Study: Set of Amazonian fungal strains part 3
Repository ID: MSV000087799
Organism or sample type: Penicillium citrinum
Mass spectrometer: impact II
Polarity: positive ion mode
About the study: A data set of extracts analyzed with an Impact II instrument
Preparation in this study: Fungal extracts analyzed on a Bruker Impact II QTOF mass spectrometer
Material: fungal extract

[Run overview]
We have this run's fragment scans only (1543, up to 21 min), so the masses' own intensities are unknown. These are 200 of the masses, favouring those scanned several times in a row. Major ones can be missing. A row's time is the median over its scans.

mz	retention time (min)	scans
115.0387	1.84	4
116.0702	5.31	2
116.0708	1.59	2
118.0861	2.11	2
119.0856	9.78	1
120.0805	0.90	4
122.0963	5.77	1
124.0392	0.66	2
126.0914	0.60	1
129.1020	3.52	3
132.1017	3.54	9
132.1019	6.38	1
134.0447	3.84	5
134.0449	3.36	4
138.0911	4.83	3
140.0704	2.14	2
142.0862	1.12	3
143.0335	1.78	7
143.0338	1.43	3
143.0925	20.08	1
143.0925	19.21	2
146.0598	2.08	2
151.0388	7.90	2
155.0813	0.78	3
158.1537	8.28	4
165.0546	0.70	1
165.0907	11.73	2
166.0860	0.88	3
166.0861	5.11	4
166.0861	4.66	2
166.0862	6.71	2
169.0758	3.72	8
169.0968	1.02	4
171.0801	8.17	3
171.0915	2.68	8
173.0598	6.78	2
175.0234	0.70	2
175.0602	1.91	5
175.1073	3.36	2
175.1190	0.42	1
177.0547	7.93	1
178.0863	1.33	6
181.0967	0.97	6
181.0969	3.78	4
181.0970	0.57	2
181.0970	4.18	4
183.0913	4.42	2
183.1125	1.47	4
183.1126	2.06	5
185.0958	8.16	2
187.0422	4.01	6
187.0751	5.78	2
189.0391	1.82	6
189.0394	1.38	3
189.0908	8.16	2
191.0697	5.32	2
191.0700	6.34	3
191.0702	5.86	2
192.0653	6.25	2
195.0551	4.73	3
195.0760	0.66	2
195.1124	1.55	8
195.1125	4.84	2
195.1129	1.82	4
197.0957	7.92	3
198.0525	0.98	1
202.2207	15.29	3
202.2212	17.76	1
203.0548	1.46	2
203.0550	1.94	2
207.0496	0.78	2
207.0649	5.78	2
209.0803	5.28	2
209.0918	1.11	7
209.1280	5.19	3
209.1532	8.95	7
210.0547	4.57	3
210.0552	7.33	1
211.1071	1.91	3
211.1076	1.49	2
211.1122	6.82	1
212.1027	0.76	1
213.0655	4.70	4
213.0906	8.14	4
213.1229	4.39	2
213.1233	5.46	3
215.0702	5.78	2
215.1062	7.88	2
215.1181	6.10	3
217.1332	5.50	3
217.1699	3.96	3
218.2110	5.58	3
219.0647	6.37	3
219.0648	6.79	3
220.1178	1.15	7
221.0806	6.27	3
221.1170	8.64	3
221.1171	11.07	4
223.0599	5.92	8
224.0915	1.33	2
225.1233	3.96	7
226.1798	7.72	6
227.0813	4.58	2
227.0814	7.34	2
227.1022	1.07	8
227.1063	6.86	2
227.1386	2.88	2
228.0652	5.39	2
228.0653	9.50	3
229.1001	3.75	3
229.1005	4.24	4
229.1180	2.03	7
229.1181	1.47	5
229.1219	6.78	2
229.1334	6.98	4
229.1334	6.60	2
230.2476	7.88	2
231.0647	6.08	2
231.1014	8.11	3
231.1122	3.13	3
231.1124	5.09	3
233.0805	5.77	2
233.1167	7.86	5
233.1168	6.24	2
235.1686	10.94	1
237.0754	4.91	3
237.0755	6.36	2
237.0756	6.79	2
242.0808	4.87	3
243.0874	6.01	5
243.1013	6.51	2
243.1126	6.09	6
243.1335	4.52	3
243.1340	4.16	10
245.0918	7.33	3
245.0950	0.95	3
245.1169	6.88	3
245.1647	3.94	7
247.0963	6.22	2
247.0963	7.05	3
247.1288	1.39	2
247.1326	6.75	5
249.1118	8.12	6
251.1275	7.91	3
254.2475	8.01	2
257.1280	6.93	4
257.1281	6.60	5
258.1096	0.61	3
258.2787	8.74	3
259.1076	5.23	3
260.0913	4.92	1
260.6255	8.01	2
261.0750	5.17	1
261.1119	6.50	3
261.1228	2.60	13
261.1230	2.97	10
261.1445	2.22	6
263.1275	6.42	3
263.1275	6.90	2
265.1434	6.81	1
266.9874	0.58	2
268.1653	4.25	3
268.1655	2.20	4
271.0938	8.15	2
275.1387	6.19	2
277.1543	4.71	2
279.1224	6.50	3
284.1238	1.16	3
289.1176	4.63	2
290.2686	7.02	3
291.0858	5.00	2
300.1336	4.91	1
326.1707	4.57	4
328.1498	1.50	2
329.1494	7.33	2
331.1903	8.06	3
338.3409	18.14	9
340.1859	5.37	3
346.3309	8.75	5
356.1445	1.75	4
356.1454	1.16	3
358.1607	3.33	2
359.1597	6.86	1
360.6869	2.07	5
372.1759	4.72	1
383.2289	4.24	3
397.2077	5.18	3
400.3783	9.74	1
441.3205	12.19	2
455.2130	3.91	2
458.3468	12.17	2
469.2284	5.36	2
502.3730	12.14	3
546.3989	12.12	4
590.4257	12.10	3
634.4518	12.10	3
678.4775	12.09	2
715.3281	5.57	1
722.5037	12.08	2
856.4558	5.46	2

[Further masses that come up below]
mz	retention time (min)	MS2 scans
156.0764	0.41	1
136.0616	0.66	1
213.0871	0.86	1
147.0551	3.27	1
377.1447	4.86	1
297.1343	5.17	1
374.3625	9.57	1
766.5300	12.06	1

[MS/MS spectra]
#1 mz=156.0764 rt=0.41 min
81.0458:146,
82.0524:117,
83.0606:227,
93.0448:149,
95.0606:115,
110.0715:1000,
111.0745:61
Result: [M+H]+, C6H9N3O2, n1c[nH]c(CC(N)C(=O)O)c1, histidine [level 2]. (Organic acids and derivatives > Carboxylic acids and derivatives).
Peak assignments:
81.0458: C4H5N2+ from *Cc1cnc[nH]1
83.0606: C4H7N2+ from *Cc1cnc[nH]1
93.0448: C5H5N2+
95.0606: C5H7N2+
110.0715: C5H8N3+ histidine immonium

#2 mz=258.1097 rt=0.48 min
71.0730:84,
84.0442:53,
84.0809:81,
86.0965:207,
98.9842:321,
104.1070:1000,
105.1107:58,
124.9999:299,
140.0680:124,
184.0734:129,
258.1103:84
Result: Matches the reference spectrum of Glycero-3-phosphocholine. Formula C8H21NO6P, ion [M]+, structure C[N+](C)(C)CCOP(=O)(O)OCC(O)CO. Class: Glycerophospholipids.
Peak assignments:
86.0965: C5H12N+
98.9842: H4O4P+
104.1070: C5H14NO+
124.9999: C2H6O4P+
184.0734: C5H15NO4P+
258.1103: C8H21NO6P+ precursor

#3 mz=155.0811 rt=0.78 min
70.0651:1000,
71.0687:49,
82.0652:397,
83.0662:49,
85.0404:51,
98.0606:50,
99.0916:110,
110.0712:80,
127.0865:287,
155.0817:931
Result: [M+H]+ of C7H10N2O2; probably Cyclo-prolylglycine, O=C1NCC(=O)N2CCCC12 or a near isomer. Class: Carboxylic acids and derivatives.
Peak assignments:
70.0651: C4H8N+
82.0652: C5H8N+
85.0404: C3H5N2O+
98.0606: C5H8NO+
99.0916: C5H11N2+
127.0865: C6H11N2O+
155.0817: C7H11N2O2+ precursor

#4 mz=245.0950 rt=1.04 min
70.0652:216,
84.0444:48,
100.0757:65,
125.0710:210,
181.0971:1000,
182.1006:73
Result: [M+H]+ of C10H16N2O3S; a weak lead is Cyclo(L-Pro-OMet), C[S+]([O-])CCC1NC(=O)C2CCCN2C1=O or something close to it. Class: Carboxylic acids and derivatives.
Peak assignments:
70.0652: C4H8N+
84.0444: C4H6NO+
100.0757: C5H10NO+
125.0710: C6H9N2O+
181.0971: C9H13N2O2+

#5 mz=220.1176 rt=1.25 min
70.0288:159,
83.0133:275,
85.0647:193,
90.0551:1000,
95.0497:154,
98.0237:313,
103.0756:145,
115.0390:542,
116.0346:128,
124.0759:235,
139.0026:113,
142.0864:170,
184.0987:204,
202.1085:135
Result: [M+H]+ of C9H17NO5. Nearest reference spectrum pantothenic acid, OC(=O)CCNC(=O)C(O)C(C)(C)CO; the fit is partial, so an isomer is as likely. Compound class: Organooxygen compounds.
Peak assignments:
70.0288: C3H4NO+
85.0647: C5H9O+
90.0551: C3H8NO2+
95.0497: C6H7O+
98.0237: C4H4NO2+
103.0756: C5H11O2+
116.0346: C4H6NO3+
124.0759: C7H10NO+
142.0864: C7H12NO2+
202.1085: C9H16NO4+

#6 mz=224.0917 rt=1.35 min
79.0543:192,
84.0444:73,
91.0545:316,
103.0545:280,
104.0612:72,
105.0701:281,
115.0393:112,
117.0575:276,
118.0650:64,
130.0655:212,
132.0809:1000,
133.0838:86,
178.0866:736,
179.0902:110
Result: Tentatively 2-(carboxymethylamino)-3-phenylpropanoic acid, O=C(O)CNC(Cc1ccccc1)C(=O)O (C11H13NO4, [M+H]+). Class: Carboxylic acids and derivatives.
Candidates for C11H13NO4 [M+H]+, with the chance of each:
2-(carboxymethylamino)-3-phenylpropanoic acid, O=C(O)CNC(Cc1ccccc1)C(=O)O, p=59%
none of these, p=41%
Peak assignments:
79.0543: C6H7+
84.0444: C4H6NO+
91.0545: C7H7+
103.0545: C8H7+
105.0701: C8H9+
115.0393: C5H7O3+
117.0575: C8H7N+•
118.0650: C8H8N+
130.0655: C9H8N+
132.0809: C9H10N+
178.0866: C10H12NO2+

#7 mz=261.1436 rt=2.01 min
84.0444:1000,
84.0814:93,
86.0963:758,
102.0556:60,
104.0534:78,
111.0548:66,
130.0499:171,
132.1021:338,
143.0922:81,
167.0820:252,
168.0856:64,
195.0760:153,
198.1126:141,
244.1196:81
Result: Tentative: gamma-Glutamylleucine (C11H20N2O5, [M+H]+), CC(C)CC(NC(=O)CCC(N)C(=O)O)C(=O)O, or a close isomer. Belongs to Carboxylic acids and derivatives.
Peak assignments:
84.0444: C4H6NO+
86.0963: C5H12N+
102.0556: C4H8NO2+
130.0499: C5H8NO3+
132.1021: C6H14NO2+
198.1126: C10H16NO3+
244.1196: C11H18NO5+

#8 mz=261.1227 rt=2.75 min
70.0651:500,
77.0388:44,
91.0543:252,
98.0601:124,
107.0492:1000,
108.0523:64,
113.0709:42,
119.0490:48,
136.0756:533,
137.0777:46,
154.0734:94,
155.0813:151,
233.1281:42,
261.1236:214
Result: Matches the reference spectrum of cyclo(tyrosyl-prolyl). Formula C14H16N2O3, ion [M+H]+, structure O=C1NC(Cc2ccc(O)cc2)C(=O)N2CCCC12. (Carboxylic acids and derivatives).
Peak assignments:
70.0651: C4H8N+ pyrrolinium (proline/pyrrolidine immonium)
77.0388: C6H5+ phenyl
91.0543: C7H7+ benzyl/tropylium
98.0601: C5H8NO+
107.0492: C7H7O+ hydroxybenzyl
113.0709: C5H9N2O+
119.0490: C8H7O+
136.0756: C8H10NO+ tyrosine immonium
155.0813: C7H11N2O2+ from *C1NC(=O)C2CCCN2C1=O
233.1281: C13H17N2O2+
261.1236: C14H17N2O3+ precursor

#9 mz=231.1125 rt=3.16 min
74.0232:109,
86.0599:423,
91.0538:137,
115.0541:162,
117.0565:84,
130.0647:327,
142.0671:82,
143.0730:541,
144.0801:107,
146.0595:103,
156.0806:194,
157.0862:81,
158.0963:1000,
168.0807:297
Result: Level 3: C13H14N2O2 | [M+H]+ | Tetrahydroharman-3-carboxylic acid or isomer | CC1NC(C(=O)O)Cc2c1[nH]c1ccccc21. (Alkaloids and derivatives > Harmala alkaloids).
Peak assignments:
74.0232: C2H4NO2+
91.0538: C7H7+
115.0541: C9H7+
130.0647: C9H8N+
143.0730: C10H9N+•
144.0801: C10H10N+
146.0595: C9H8NO+
156.0806: C11H10N+
158.0963: C11H12N+
168.0807: C12H10N+

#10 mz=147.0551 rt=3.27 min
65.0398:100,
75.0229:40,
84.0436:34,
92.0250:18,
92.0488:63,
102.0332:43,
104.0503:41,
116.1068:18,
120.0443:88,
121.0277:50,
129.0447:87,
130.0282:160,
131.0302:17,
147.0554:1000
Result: Tentatively 4-quinazolinol, Oc1ncnc2ccccc12 (C8H6N2O, [M+H]+).
Candidates for C8H6N2O [M+H]+, with the chance of each:
4-quinazolinol, Oc1ncnc2ccccc12, p=63%
none of these, p=37%
Peak assignments:
92.0250: C6H4O+•
92.0488: C6H6N+
102.0332: C7H4N+
104.0503: C7H6N+
120.0443: C7H6NO+
129.0447: C8H5N2+
147.0554: C8H7N2O+ precursor

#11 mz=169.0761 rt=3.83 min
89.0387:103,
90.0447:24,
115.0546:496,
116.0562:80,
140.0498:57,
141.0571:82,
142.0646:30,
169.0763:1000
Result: Putatively Norharman (C11H8N2, [M+H]+): c1ccc2c(c1)[nH]c1cnccc12. (Indoles and derivatives).
Peak assignments:
115.0546: C9H7+
140.0498: C10H6N+
141.0571: C10H7N+•
142.0646: C10H8N+
169.0763: C11H9N2+ precursor

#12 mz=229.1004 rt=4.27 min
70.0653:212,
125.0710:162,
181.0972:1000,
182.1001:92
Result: [M+H]+ of C10H16N2O2S; a weak lead is cyclo(methionylpropyl), CSCCC1NC(=O)C2CCCN2C1=O or something close to it.
Peak assignments:
70.0653: C4H8N+
125.0710: C6H9N2O+
181.0972: C9H13N2O2+

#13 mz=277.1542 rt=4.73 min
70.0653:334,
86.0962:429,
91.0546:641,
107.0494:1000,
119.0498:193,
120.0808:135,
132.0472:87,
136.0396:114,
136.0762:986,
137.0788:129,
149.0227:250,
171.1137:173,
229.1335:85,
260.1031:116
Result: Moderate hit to Cyclo(Tyr-Leu), CC(C)CC1NC(=O)C(Cc2ccc(O)cc2)NC1=O; C15H20N2O3 as [M+H]+. The formula is firmer than the structure. Class: Organic acids and derivatives / Carboxylic acids and derivatives.
Peak assignments:
86.0962: C5H12N+
91.0546: C7H7+
107.0494: C7H7O+
119.0498: C8H7O+
136.0762: C8H10NO+
171.1137: C8H15N2O2+

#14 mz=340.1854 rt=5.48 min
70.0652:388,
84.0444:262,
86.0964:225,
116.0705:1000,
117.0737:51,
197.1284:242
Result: [M+H]+ of C16H25N3O5; a weak lead is CCC(C)C(NC(=O)C1CCC(=O)N1)C(=O)N1CCCC1C(=O)O or something close to it.
Peak assignments:
70.0652: C4H8N+
84.0444: C4H6NO+
86.0964: C5H12N+
116.0705: C5H10NO2+
197.1284: C10H17N2O2+

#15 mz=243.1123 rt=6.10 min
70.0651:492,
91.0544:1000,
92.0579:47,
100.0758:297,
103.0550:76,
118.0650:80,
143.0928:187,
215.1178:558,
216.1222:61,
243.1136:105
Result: Tentatively O=C1NC(=Cc2ccccc2)C(=O)N2CCCC12 (C14H14N2O2, [M+H]+). Class: Carboxylic acids and derivatives.
Candidates for C14H14N2O2 [M+H]+, with the chance of each:
O=C1NC(=Cc2ccccc2)C(=O)N2CCCC12, p=63%
none of these, p=37%
Peak assignments:
70.0651: C4H8N+
91.0544: C7H7+
100.0758: C5H10NO+
103.0550: C8H7+
118.0650: C8H8N+
215.1178: C13H15N2O+
243.1136: C14H15N2O2+ precursor

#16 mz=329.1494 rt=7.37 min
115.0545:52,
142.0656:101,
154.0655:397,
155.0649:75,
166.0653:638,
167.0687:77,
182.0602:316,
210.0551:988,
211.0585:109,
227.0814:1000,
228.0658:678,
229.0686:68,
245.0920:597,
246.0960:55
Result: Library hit: CC(C)CC(=O)n1cc(C(N)=O)c(=O)cc1C(O)c1ccccc1; C18H20N2O4; [M+H]+. Class: Organoheterocyclic compounds > Pyridines and derivatives.
Peak assignments:
115.0545: C9H7+
142.0656: C10H8N+
154.0655: C11H8N+
166.0653: C12H8N+
182.0602: C12H8NO+
210.0551: C13H8NO2+
227.0814: C13H11N2O2+
228.0658: C13H10NO3+
245.0920: C13H13N2O3+ from *n1cc(C(N)=O)c(=O)cc1C(O)c1ccccc1

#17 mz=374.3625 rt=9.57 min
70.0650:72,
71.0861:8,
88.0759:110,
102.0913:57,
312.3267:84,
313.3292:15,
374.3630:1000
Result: [M+H]+ of C22H47NO3; a weak lead is 2-[hexadecyl-[2-(2-hydroxyethoxy)ethyl]amino]ethanol, CCCCCCCCCCCCCCCCN(CCO)CCOCCO or something close to it.
Peak assignments:
70.0650: C4H8N+
71.0861: C5H11+
88.0759: C4H10NO+
102.0913: C5H12NO+
312.3267: C20H42NO+
374.3630: C22H48NO3+ precursor

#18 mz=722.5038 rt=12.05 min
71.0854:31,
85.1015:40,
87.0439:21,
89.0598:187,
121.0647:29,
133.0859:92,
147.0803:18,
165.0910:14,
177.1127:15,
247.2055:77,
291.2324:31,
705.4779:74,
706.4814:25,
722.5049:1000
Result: [M+NH4]+ of C37H68O12; a weak lead is CCCCCCCCCc1ccc(OCCOCCOCCOCCOCCOCCOCCOCCOCCOCCOCCO)cc1 or something close to it. Class: Phenol ethers.
Candidates for C37H68O12 [M+NH4]+, with the chance of each:
CCCCCCCCCc1ccc(OCCOCCOCCOCCOCCOCCOCCOCCOCCOCCOCCO)cc1, p=37%
CCCCCCC(C)(C)c1ccc(OCCOCCOCCOCCOCCOCCOCCOCCOCCOCCOCCO)cc1, p=11%
CCC(C)CCC(CC)c1ccc(OCCOCCOCCOCCOCCOCCOCCOCCOCCOCCOCCO)cc1, p=6%
none of these, p=46%
Peak assignments:
71.0854: C5H11+
85.1015: C6H13+
87.0439: C4H7O2+
89.0598: C4H9O2+
121.0647: C8H9O+
133.0859: C6H13O3+
147.0803: C10H11O+
165.0910: C10H13O2+
177.1127: C8H17O4+
247.2055: C17H27O+
291.2324: C19H31O2+
705.4779: C37H69O12+
722.5049: C37H72NO12+ precursor

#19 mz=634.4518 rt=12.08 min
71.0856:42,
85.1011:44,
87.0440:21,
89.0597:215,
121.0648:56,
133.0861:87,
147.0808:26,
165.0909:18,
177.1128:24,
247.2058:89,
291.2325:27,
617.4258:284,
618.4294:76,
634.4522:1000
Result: C33H60O10, [M+NH4]+: Nonoxynol-9 or an isomer (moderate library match). CCCCCCCCCc1ccc(OCCOCCOCCOCCOCCOCCOCCOCCOCCO)cc1. Compound class: Phenol ethers.
Peak assignments:
71.0856: C5H11+
85.1011: C6H13+
87.0440: C4H7O2+
89.0597: C4H9O2+
121.0648: C8H9O+
133.0861: C6H13O3+
147.0808: C10H11O+
165.0909: C10H13O2+
177.1128: C8H17O4+
247.2058: C17H27O+
291.2325: C19H31O2+
617.4258: C33H61O10+
634.4522: C33H64NO10+ precursor

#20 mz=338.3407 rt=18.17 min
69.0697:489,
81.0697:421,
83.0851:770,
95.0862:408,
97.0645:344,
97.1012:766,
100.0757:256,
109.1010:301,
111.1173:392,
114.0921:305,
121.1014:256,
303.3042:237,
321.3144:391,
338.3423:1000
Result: [M+H]+ of FA 22:1 amide, C22H43NO; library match, given at the level the spectrum supports. (fatty acid amide).
Peak assignments:
69.0697: C5H9+
81.0697: C6H9+
83.0851: C6H11+
95.0862: C7H11+
97.0645: C6H9O+
97.1012: C7H13+
100.0757: C5H10NO+
109.1010: C8H13+
111.1173: C8H15+
114.0921: C6H12NO+
121.1014: C9H13+
303.3042: C22H39+
321.3144: C22H41O+
338.3423: C22H44NO+ precursor

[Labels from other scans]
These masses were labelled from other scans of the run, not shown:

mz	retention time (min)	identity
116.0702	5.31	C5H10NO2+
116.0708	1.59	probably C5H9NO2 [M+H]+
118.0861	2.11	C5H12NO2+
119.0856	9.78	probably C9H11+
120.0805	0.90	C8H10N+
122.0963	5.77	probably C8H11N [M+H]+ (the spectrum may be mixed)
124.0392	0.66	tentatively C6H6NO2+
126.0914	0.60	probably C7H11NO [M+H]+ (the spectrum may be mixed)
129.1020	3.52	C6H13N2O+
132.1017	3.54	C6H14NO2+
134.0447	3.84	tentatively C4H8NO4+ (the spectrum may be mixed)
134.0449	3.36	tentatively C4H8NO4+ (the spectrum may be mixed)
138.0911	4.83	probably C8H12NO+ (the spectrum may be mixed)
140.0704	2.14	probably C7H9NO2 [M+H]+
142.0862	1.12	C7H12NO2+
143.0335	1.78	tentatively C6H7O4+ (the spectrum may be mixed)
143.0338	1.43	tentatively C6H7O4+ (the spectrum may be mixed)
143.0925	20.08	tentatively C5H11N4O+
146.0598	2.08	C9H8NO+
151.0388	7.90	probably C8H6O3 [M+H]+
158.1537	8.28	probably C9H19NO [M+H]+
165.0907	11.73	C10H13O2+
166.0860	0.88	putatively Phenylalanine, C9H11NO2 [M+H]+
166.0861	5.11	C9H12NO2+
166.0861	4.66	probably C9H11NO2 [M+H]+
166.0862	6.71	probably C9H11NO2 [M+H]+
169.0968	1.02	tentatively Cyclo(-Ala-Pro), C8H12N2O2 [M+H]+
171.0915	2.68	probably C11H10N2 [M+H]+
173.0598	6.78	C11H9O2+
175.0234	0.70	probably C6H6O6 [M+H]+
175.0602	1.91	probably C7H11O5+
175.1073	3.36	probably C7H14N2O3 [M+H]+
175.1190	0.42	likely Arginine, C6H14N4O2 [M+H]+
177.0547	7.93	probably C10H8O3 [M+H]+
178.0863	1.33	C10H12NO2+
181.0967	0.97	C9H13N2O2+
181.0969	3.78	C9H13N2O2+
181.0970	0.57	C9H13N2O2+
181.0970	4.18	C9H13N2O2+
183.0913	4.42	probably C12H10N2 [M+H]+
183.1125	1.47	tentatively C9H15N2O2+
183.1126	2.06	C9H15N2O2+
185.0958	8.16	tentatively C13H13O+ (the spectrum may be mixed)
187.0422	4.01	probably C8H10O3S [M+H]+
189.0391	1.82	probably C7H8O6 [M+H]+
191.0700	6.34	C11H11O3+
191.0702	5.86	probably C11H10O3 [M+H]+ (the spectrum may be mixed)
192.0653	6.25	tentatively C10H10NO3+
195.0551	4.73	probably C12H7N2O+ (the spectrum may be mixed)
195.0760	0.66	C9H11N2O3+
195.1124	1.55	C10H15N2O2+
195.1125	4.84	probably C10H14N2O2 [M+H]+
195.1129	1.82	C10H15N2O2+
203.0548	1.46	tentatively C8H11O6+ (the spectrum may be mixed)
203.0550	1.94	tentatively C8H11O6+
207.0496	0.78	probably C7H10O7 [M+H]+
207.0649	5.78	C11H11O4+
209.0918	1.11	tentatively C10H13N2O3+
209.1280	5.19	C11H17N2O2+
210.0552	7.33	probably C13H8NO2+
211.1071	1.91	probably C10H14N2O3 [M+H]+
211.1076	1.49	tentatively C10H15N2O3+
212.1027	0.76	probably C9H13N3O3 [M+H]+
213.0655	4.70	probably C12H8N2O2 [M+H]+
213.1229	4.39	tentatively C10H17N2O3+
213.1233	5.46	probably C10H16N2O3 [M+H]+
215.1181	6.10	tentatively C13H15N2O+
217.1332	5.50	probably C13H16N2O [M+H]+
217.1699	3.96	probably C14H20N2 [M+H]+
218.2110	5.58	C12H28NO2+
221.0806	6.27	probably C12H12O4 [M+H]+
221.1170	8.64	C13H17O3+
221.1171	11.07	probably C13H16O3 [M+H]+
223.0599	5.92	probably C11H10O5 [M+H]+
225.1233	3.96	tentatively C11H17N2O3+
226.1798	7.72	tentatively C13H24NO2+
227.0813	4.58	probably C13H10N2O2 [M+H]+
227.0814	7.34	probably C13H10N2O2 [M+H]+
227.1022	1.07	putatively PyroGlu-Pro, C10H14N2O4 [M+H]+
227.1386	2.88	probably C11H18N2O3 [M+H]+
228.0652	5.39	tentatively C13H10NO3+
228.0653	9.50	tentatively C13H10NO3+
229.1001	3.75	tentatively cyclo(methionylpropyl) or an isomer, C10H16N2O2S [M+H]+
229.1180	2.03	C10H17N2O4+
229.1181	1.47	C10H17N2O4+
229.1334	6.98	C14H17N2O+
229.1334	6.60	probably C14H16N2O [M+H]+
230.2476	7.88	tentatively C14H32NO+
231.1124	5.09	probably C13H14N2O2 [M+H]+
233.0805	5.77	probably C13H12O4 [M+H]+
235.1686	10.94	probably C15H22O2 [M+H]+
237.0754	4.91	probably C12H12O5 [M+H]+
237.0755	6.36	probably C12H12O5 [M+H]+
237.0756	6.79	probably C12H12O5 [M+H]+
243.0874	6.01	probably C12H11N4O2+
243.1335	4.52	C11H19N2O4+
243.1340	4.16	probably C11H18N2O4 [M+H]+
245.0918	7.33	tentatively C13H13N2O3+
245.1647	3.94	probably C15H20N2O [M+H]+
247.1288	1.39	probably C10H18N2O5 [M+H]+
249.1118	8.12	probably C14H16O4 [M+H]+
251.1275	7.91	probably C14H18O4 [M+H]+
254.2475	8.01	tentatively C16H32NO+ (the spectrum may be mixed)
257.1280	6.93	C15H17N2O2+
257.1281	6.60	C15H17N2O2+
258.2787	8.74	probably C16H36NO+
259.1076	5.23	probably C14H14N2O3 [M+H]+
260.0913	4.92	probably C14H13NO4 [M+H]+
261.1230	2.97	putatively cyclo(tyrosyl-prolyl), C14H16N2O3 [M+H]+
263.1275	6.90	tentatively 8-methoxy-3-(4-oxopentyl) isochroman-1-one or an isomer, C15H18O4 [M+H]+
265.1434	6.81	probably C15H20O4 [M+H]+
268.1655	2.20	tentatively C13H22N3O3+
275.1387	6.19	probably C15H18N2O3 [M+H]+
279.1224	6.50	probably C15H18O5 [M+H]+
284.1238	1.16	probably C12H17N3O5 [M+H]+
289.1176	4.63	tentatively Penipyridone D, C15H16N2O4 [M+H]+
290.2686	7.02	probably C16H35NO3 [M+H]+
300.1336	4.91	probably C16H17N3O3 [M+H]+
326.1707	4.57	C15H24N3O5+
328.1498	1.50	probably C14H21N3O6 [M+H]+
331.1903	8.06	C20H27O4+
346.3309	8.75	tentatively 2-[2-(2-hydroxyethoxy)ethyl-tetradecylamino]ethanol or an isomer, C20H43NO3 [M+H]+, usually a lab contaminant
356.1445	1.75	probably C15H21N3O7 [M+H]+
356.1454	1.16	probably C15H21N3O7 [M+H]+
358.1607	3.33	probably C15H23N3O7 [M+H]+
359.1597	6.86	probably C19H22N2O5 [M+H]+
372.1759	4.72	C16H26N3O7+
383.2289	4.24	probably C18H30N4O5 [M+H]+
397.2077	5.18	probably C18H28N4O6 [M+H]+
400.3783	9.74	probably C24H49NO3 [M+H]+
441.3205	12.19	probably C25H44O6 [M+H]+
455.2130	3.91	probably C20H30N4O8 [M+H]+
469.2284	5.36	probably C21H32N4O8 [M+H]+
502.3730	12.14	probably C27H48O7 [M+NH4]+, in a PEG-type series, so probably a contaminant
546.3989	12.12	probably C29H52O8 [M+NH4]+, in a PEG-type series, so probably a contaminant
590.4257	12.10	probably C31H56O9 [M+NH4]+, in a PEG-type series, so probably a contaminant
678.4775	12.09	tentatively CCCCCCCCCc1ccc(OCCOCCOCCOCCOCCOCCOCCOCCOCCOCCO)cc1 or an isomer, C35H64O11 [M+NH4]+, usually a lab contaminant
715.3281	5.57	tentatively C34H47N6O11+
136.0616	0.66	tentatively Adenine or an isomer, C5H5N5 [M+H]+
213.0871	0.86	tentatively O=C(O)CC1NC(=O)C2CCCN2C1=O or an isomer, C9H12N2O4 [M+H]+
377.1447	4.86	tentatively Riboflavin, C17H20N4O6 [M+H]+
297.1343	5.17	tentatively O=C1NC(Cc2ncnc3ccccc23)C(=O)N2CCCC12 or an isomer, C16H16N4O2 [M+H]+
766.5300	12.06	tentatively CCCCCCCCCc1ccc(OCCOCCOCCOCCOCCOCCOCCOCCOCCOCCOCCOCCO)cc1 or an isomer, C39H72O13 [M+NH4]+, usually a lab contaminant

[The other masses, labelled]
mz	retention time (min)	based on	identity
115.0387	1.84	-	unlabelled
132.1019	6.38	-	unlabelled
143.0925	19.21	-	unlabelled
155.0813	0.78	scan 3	likely Cyclo-prolylglycine or an isomer, C7H10N2O2 [M+H]+
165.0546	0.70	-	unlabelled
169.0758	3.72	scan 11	putatively Norharman, C11H8N2 [M+H]+
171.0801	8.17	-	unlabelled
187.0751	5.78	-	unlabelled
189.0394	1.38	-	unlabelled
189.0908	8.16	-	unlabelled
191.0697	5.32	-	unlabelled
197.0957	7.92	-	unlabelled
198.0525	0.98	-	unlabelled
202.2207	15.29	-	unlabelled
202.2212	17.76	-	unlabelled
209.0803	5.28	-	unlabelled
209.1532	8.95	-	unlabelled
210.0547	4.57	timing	probably [M+H-NH3]+ of the molecule that gives 227.0813 (C13H10N2O2)
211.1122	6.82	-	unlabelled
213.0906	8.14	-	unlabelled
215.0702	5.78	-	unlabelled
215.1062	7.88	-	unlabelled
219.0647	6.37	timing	probably [M+H-H2O]+ of the molecule that gives 237.0755 (C12H12O5)
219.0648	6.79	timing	probably [M+H-H2O]+ of the molecule that gives 237.0756 (C12H12O5)
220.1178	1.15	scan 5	tentatively pantothenic acid or an isomer, C9H17NO5 [M+H]+
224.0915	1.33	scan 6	tentatively 2-(carboxymethylamino)-3-phenylpropanoic acid, C11H13NO4 [M+H]+
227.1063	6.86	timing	probably [M+H-2H2O]+ of the molecule that gives 263.1275 (tentatively 8-methoxy-3-(4-oxopentyl) isochroman-1-one or an isomer)
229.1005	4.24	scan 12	tentatively cyclo(methionylpropyl) or an isomer, C10H16N2O2S [M+H]+
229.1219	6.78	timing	probably [M+H-2H2O]+ of the molecule that gives 265.1434 (C15H20O4)
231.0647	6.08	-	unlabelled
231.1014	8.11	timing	probably [M+H-H2O]+ of the molecule that gives 249.1118 (C14H16O4)
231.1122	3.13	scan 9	tentatively Tetrahydroharman-3-carboxylic acid or an isomer, C13H14N2O2 [M+H]+
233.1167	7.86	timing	probably [M+H-H2O]+ of the molecule that gives 251.1275 (C14H18O4)
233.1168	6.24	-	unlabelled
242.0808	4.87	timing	probably [M+H-H2O]+ of the molecule that gives 260.0913 (C14H13NO4)
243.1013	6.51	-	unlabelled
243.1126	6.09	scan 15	tentatively O=C1NC(=Cc2ccccc2)C(=O)N2CCCC12, C14H14N2O2 [M+H]+
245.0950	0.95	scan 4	tentatively Cyclo(L-Pro-OMet) or an isomer, C10H16N2O3S [M+H]+
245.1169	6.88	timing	probably [M+H-H2O]+ of the molecule that gives 263.1275 (tentatively 8-methoxy-3-(4-oxopentyl) isochroman-1-one or an isomer)
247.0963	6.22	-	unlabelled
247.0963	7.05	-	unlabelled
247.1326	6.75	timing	probably [M+H-H2O]+ of the molecule that gives 265.1434 (C15H20O4)
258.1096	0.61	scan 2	putatively Glycero-3-phosphocholine, C8H21NO6P [M]+
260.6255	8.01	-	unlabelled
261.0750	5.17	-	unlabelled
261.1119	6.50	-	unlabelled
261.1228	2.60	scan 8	putatively cyclo(tyrosyl-prolyl), C14H16N2O3 [M+H]+
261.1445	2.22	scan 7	tentatively gamma-Glutamylleucine or an isomer, C11H20N2O5 [M+H]+
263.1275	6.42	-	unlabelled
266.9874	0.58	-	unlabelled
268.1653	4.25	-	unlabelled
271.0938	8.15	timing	probably [M+Na]+ of the molecule that gives 249.1118 (C14H16O4)
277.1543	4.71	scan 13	tentatively Cyclo(Tyr-Leu) or an isomer, C15H20N2O3 [M+H]+
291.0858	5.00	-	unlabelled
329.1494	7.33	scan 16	putatively CC(C)CC(=O)n1cc(C(N)=O)c(=O)cc1C(O)c1ccccc1, C18H20N2O4 [M+H]+
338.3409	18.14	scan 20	putatively FA 22:1 amide, C22H43NO [M+H]+, usually a lab contaminant
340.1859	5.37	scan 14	tentatively CCC(C)C(NC(=O)C1CCC(=O)N1)C(=O)N1CCCC1C(=O)O or an isomer, C16H25N3O5 [M+H]+
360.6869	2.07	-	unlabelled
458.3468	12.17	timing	probably [M+NH4]+ of the molecule that gives 441.3205 (C25H44O6)
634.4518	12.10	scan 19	tentatively Nonoxynol-9 or an isomer, C33H60O10 [M+NH4]+, usually a lab contaminant
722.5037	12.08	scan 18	tentatively CCCCCCCCCc1ccc(OCCOCCOCCOCCOCCOCCOCCOCCOCCOCCOCCO)cc1 or an isomer, C37H68O12 [M+NH4]+, usually a lab contaminant
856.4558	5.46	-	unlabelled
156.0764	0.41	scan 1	putatively histidine, C6H9N3O2 [M+H]+
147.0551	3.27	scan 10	tentatively 4-quinazolinol, C8H6N2O [M+H]+
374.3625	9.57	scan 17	tentatively 2-[hexadecyl-[2-(2-hydroxyethoxy)ethyl]amino]ethanol or an isomer, C22H47NO3 [M+H]+, usually a lab contaminant

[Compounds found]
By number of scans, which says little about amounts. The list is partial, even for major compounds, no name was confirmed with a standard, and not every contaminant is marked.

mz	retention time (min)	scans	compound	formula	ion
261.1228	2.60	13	putatively cyclo(tyrosyl-prolyl)	C14H16N2O3	[M+H]+
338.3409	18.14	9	putatively FA 22:1 amide, usually a lab contaminant	C22H43NO	[M+H]+
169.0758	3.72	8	putatively Norharman	C11H8N2	[M+H]+
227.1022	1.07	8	putatively PyroGlu-Pro	C10H14N2O4	[M+H]+
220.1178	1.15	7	tentatively pantothenic acid or an isomer	C9H17NO5	[M+H]+
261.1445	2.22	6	tentatively gamma-Glutamylleucine or an isomer	C11H20N2O5	[M+H]+
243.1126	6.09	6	tentatively O=C1NC(=Cc2ccccc2)C(=O)N2CCCC12	C14H14N2O2	[M+H]+
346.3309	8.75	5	tentatively 2-[2-(2-hydroxyethoxy)ethyl-tetradecylamino]ethanol or an isomer, usually a lab contaminant	C20H43NO3	[M+H]+
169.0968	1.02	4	tentatively Cyclo(-Ala-Pro)	C8H12N2O2	[M+H]+
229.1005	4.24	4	tentatively cyclo(methionylpropyl) or an isomer	C10H16N2O2S	[M+H]+
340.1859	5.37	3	tentatively CCC(C)C(NC(=O)C1CCC(=O)N1)C(=O)N1CCCC1C(=O)O or an isomer	C16H25N3O5	[M+H]+
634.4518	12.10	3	tentatively Nonoxynol-9 or an isomer, usually a lab contaminant	C33H60O10	[M+NH4]+
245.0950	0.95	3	tentatively Cyclo(L-Pro-OMet) or an isomer	C10H16N2O3S	[M+H]+
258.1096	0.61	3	putatively Glycero-3-phosphocholine	C8H21NO6P	[M]+
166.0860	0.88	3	putatively Phenylalanine	C9H11NO2	[M+H]+
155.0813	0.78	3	likely Cyclo-prolylglycine or an isomer	C7H10N2O2	[M+H]+
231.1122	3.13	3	tentatively Tetrahydroharman-3-carboxylic acid or an isomer	C13H14N2O2	[M+H]+
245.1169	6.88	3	tentatively 8-methoxy-3-(4-oxopentyl) isochroman-1-one or an isomer	C15H18O4	probably [M+H-H2O]+
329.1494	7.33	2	putatively CC(C)CC(=O)n1cc(C(N)=O)c(=O)cc1C(O)c1ccccc1	C18H20N2O4	[M+H]+
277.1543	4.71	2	tentatively Cyclo(Tyr-Leu) or an isomer	C15H20N2O3	[M+H]+
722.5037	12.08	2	tentatively CCCCCCCCCc1ccc(OCCOCCOCCOCCOCCOCCOCCOCCOCCOCCOCCO)cc1 or an isomer, usually a lab contaminant	C37H68O12	[M+NH4]+
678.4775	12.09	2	tentatively CCCCCCCCCc1ccc(OCCOCCOCCOCCOCCOCCOCCOCCOCCOCCO)cc1 or an isomer, usually a lab contaminant	C35H64O11	[M+NH4]+
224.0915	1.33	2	tentatively 2-(carboxymethylamino)-3-phenylpropanoic acid	C11H13NO4	[M+H]+
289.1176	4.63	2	tentatively Penipyridone D	C15H16N2O4	[M+H]+
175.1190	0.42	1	likely Arginine	C6H14N4O2	[M+H]+
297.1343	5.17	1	tentatively O=C1NC(Cc2ncnc3ccccc23)C(=O)N2CCCC12 or an isomer	C16H16N4O2	[M+H]+
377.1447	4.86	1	tentatively Riboflavin	C17H20N4O6	[M+H]+
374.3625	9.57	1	tentatively 2-[hexadecyl-[2-(2-hydroxyethoxy)ethyl]amino]ethanol or an isomer, usually a lab contaminant	C22H47NO3	[M+H]+
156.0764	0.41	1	putatively histidine	C6H9N3O2	[M+H]+
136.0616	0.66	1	tentatively Adenine or an isomer	C5H5N5	[M+H]+
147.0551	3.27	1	tentatively 4-quinazolinol	C8H6N2O	[M+H]+
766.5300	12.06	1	tentatively CCCCCCCCCc1ccc(OCCOCCOCCOCCOCCOCCOCCOCCOCCOCCOCCOCCO)cc1 or an isomer, usually a lab contaminant	C39H72O13	[M+NH4]+
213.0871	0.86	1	tentatively O=C(O)CC1NC(=O)C2CCCN2C1=O or an isomer	C9H12N2O4	[M+H]+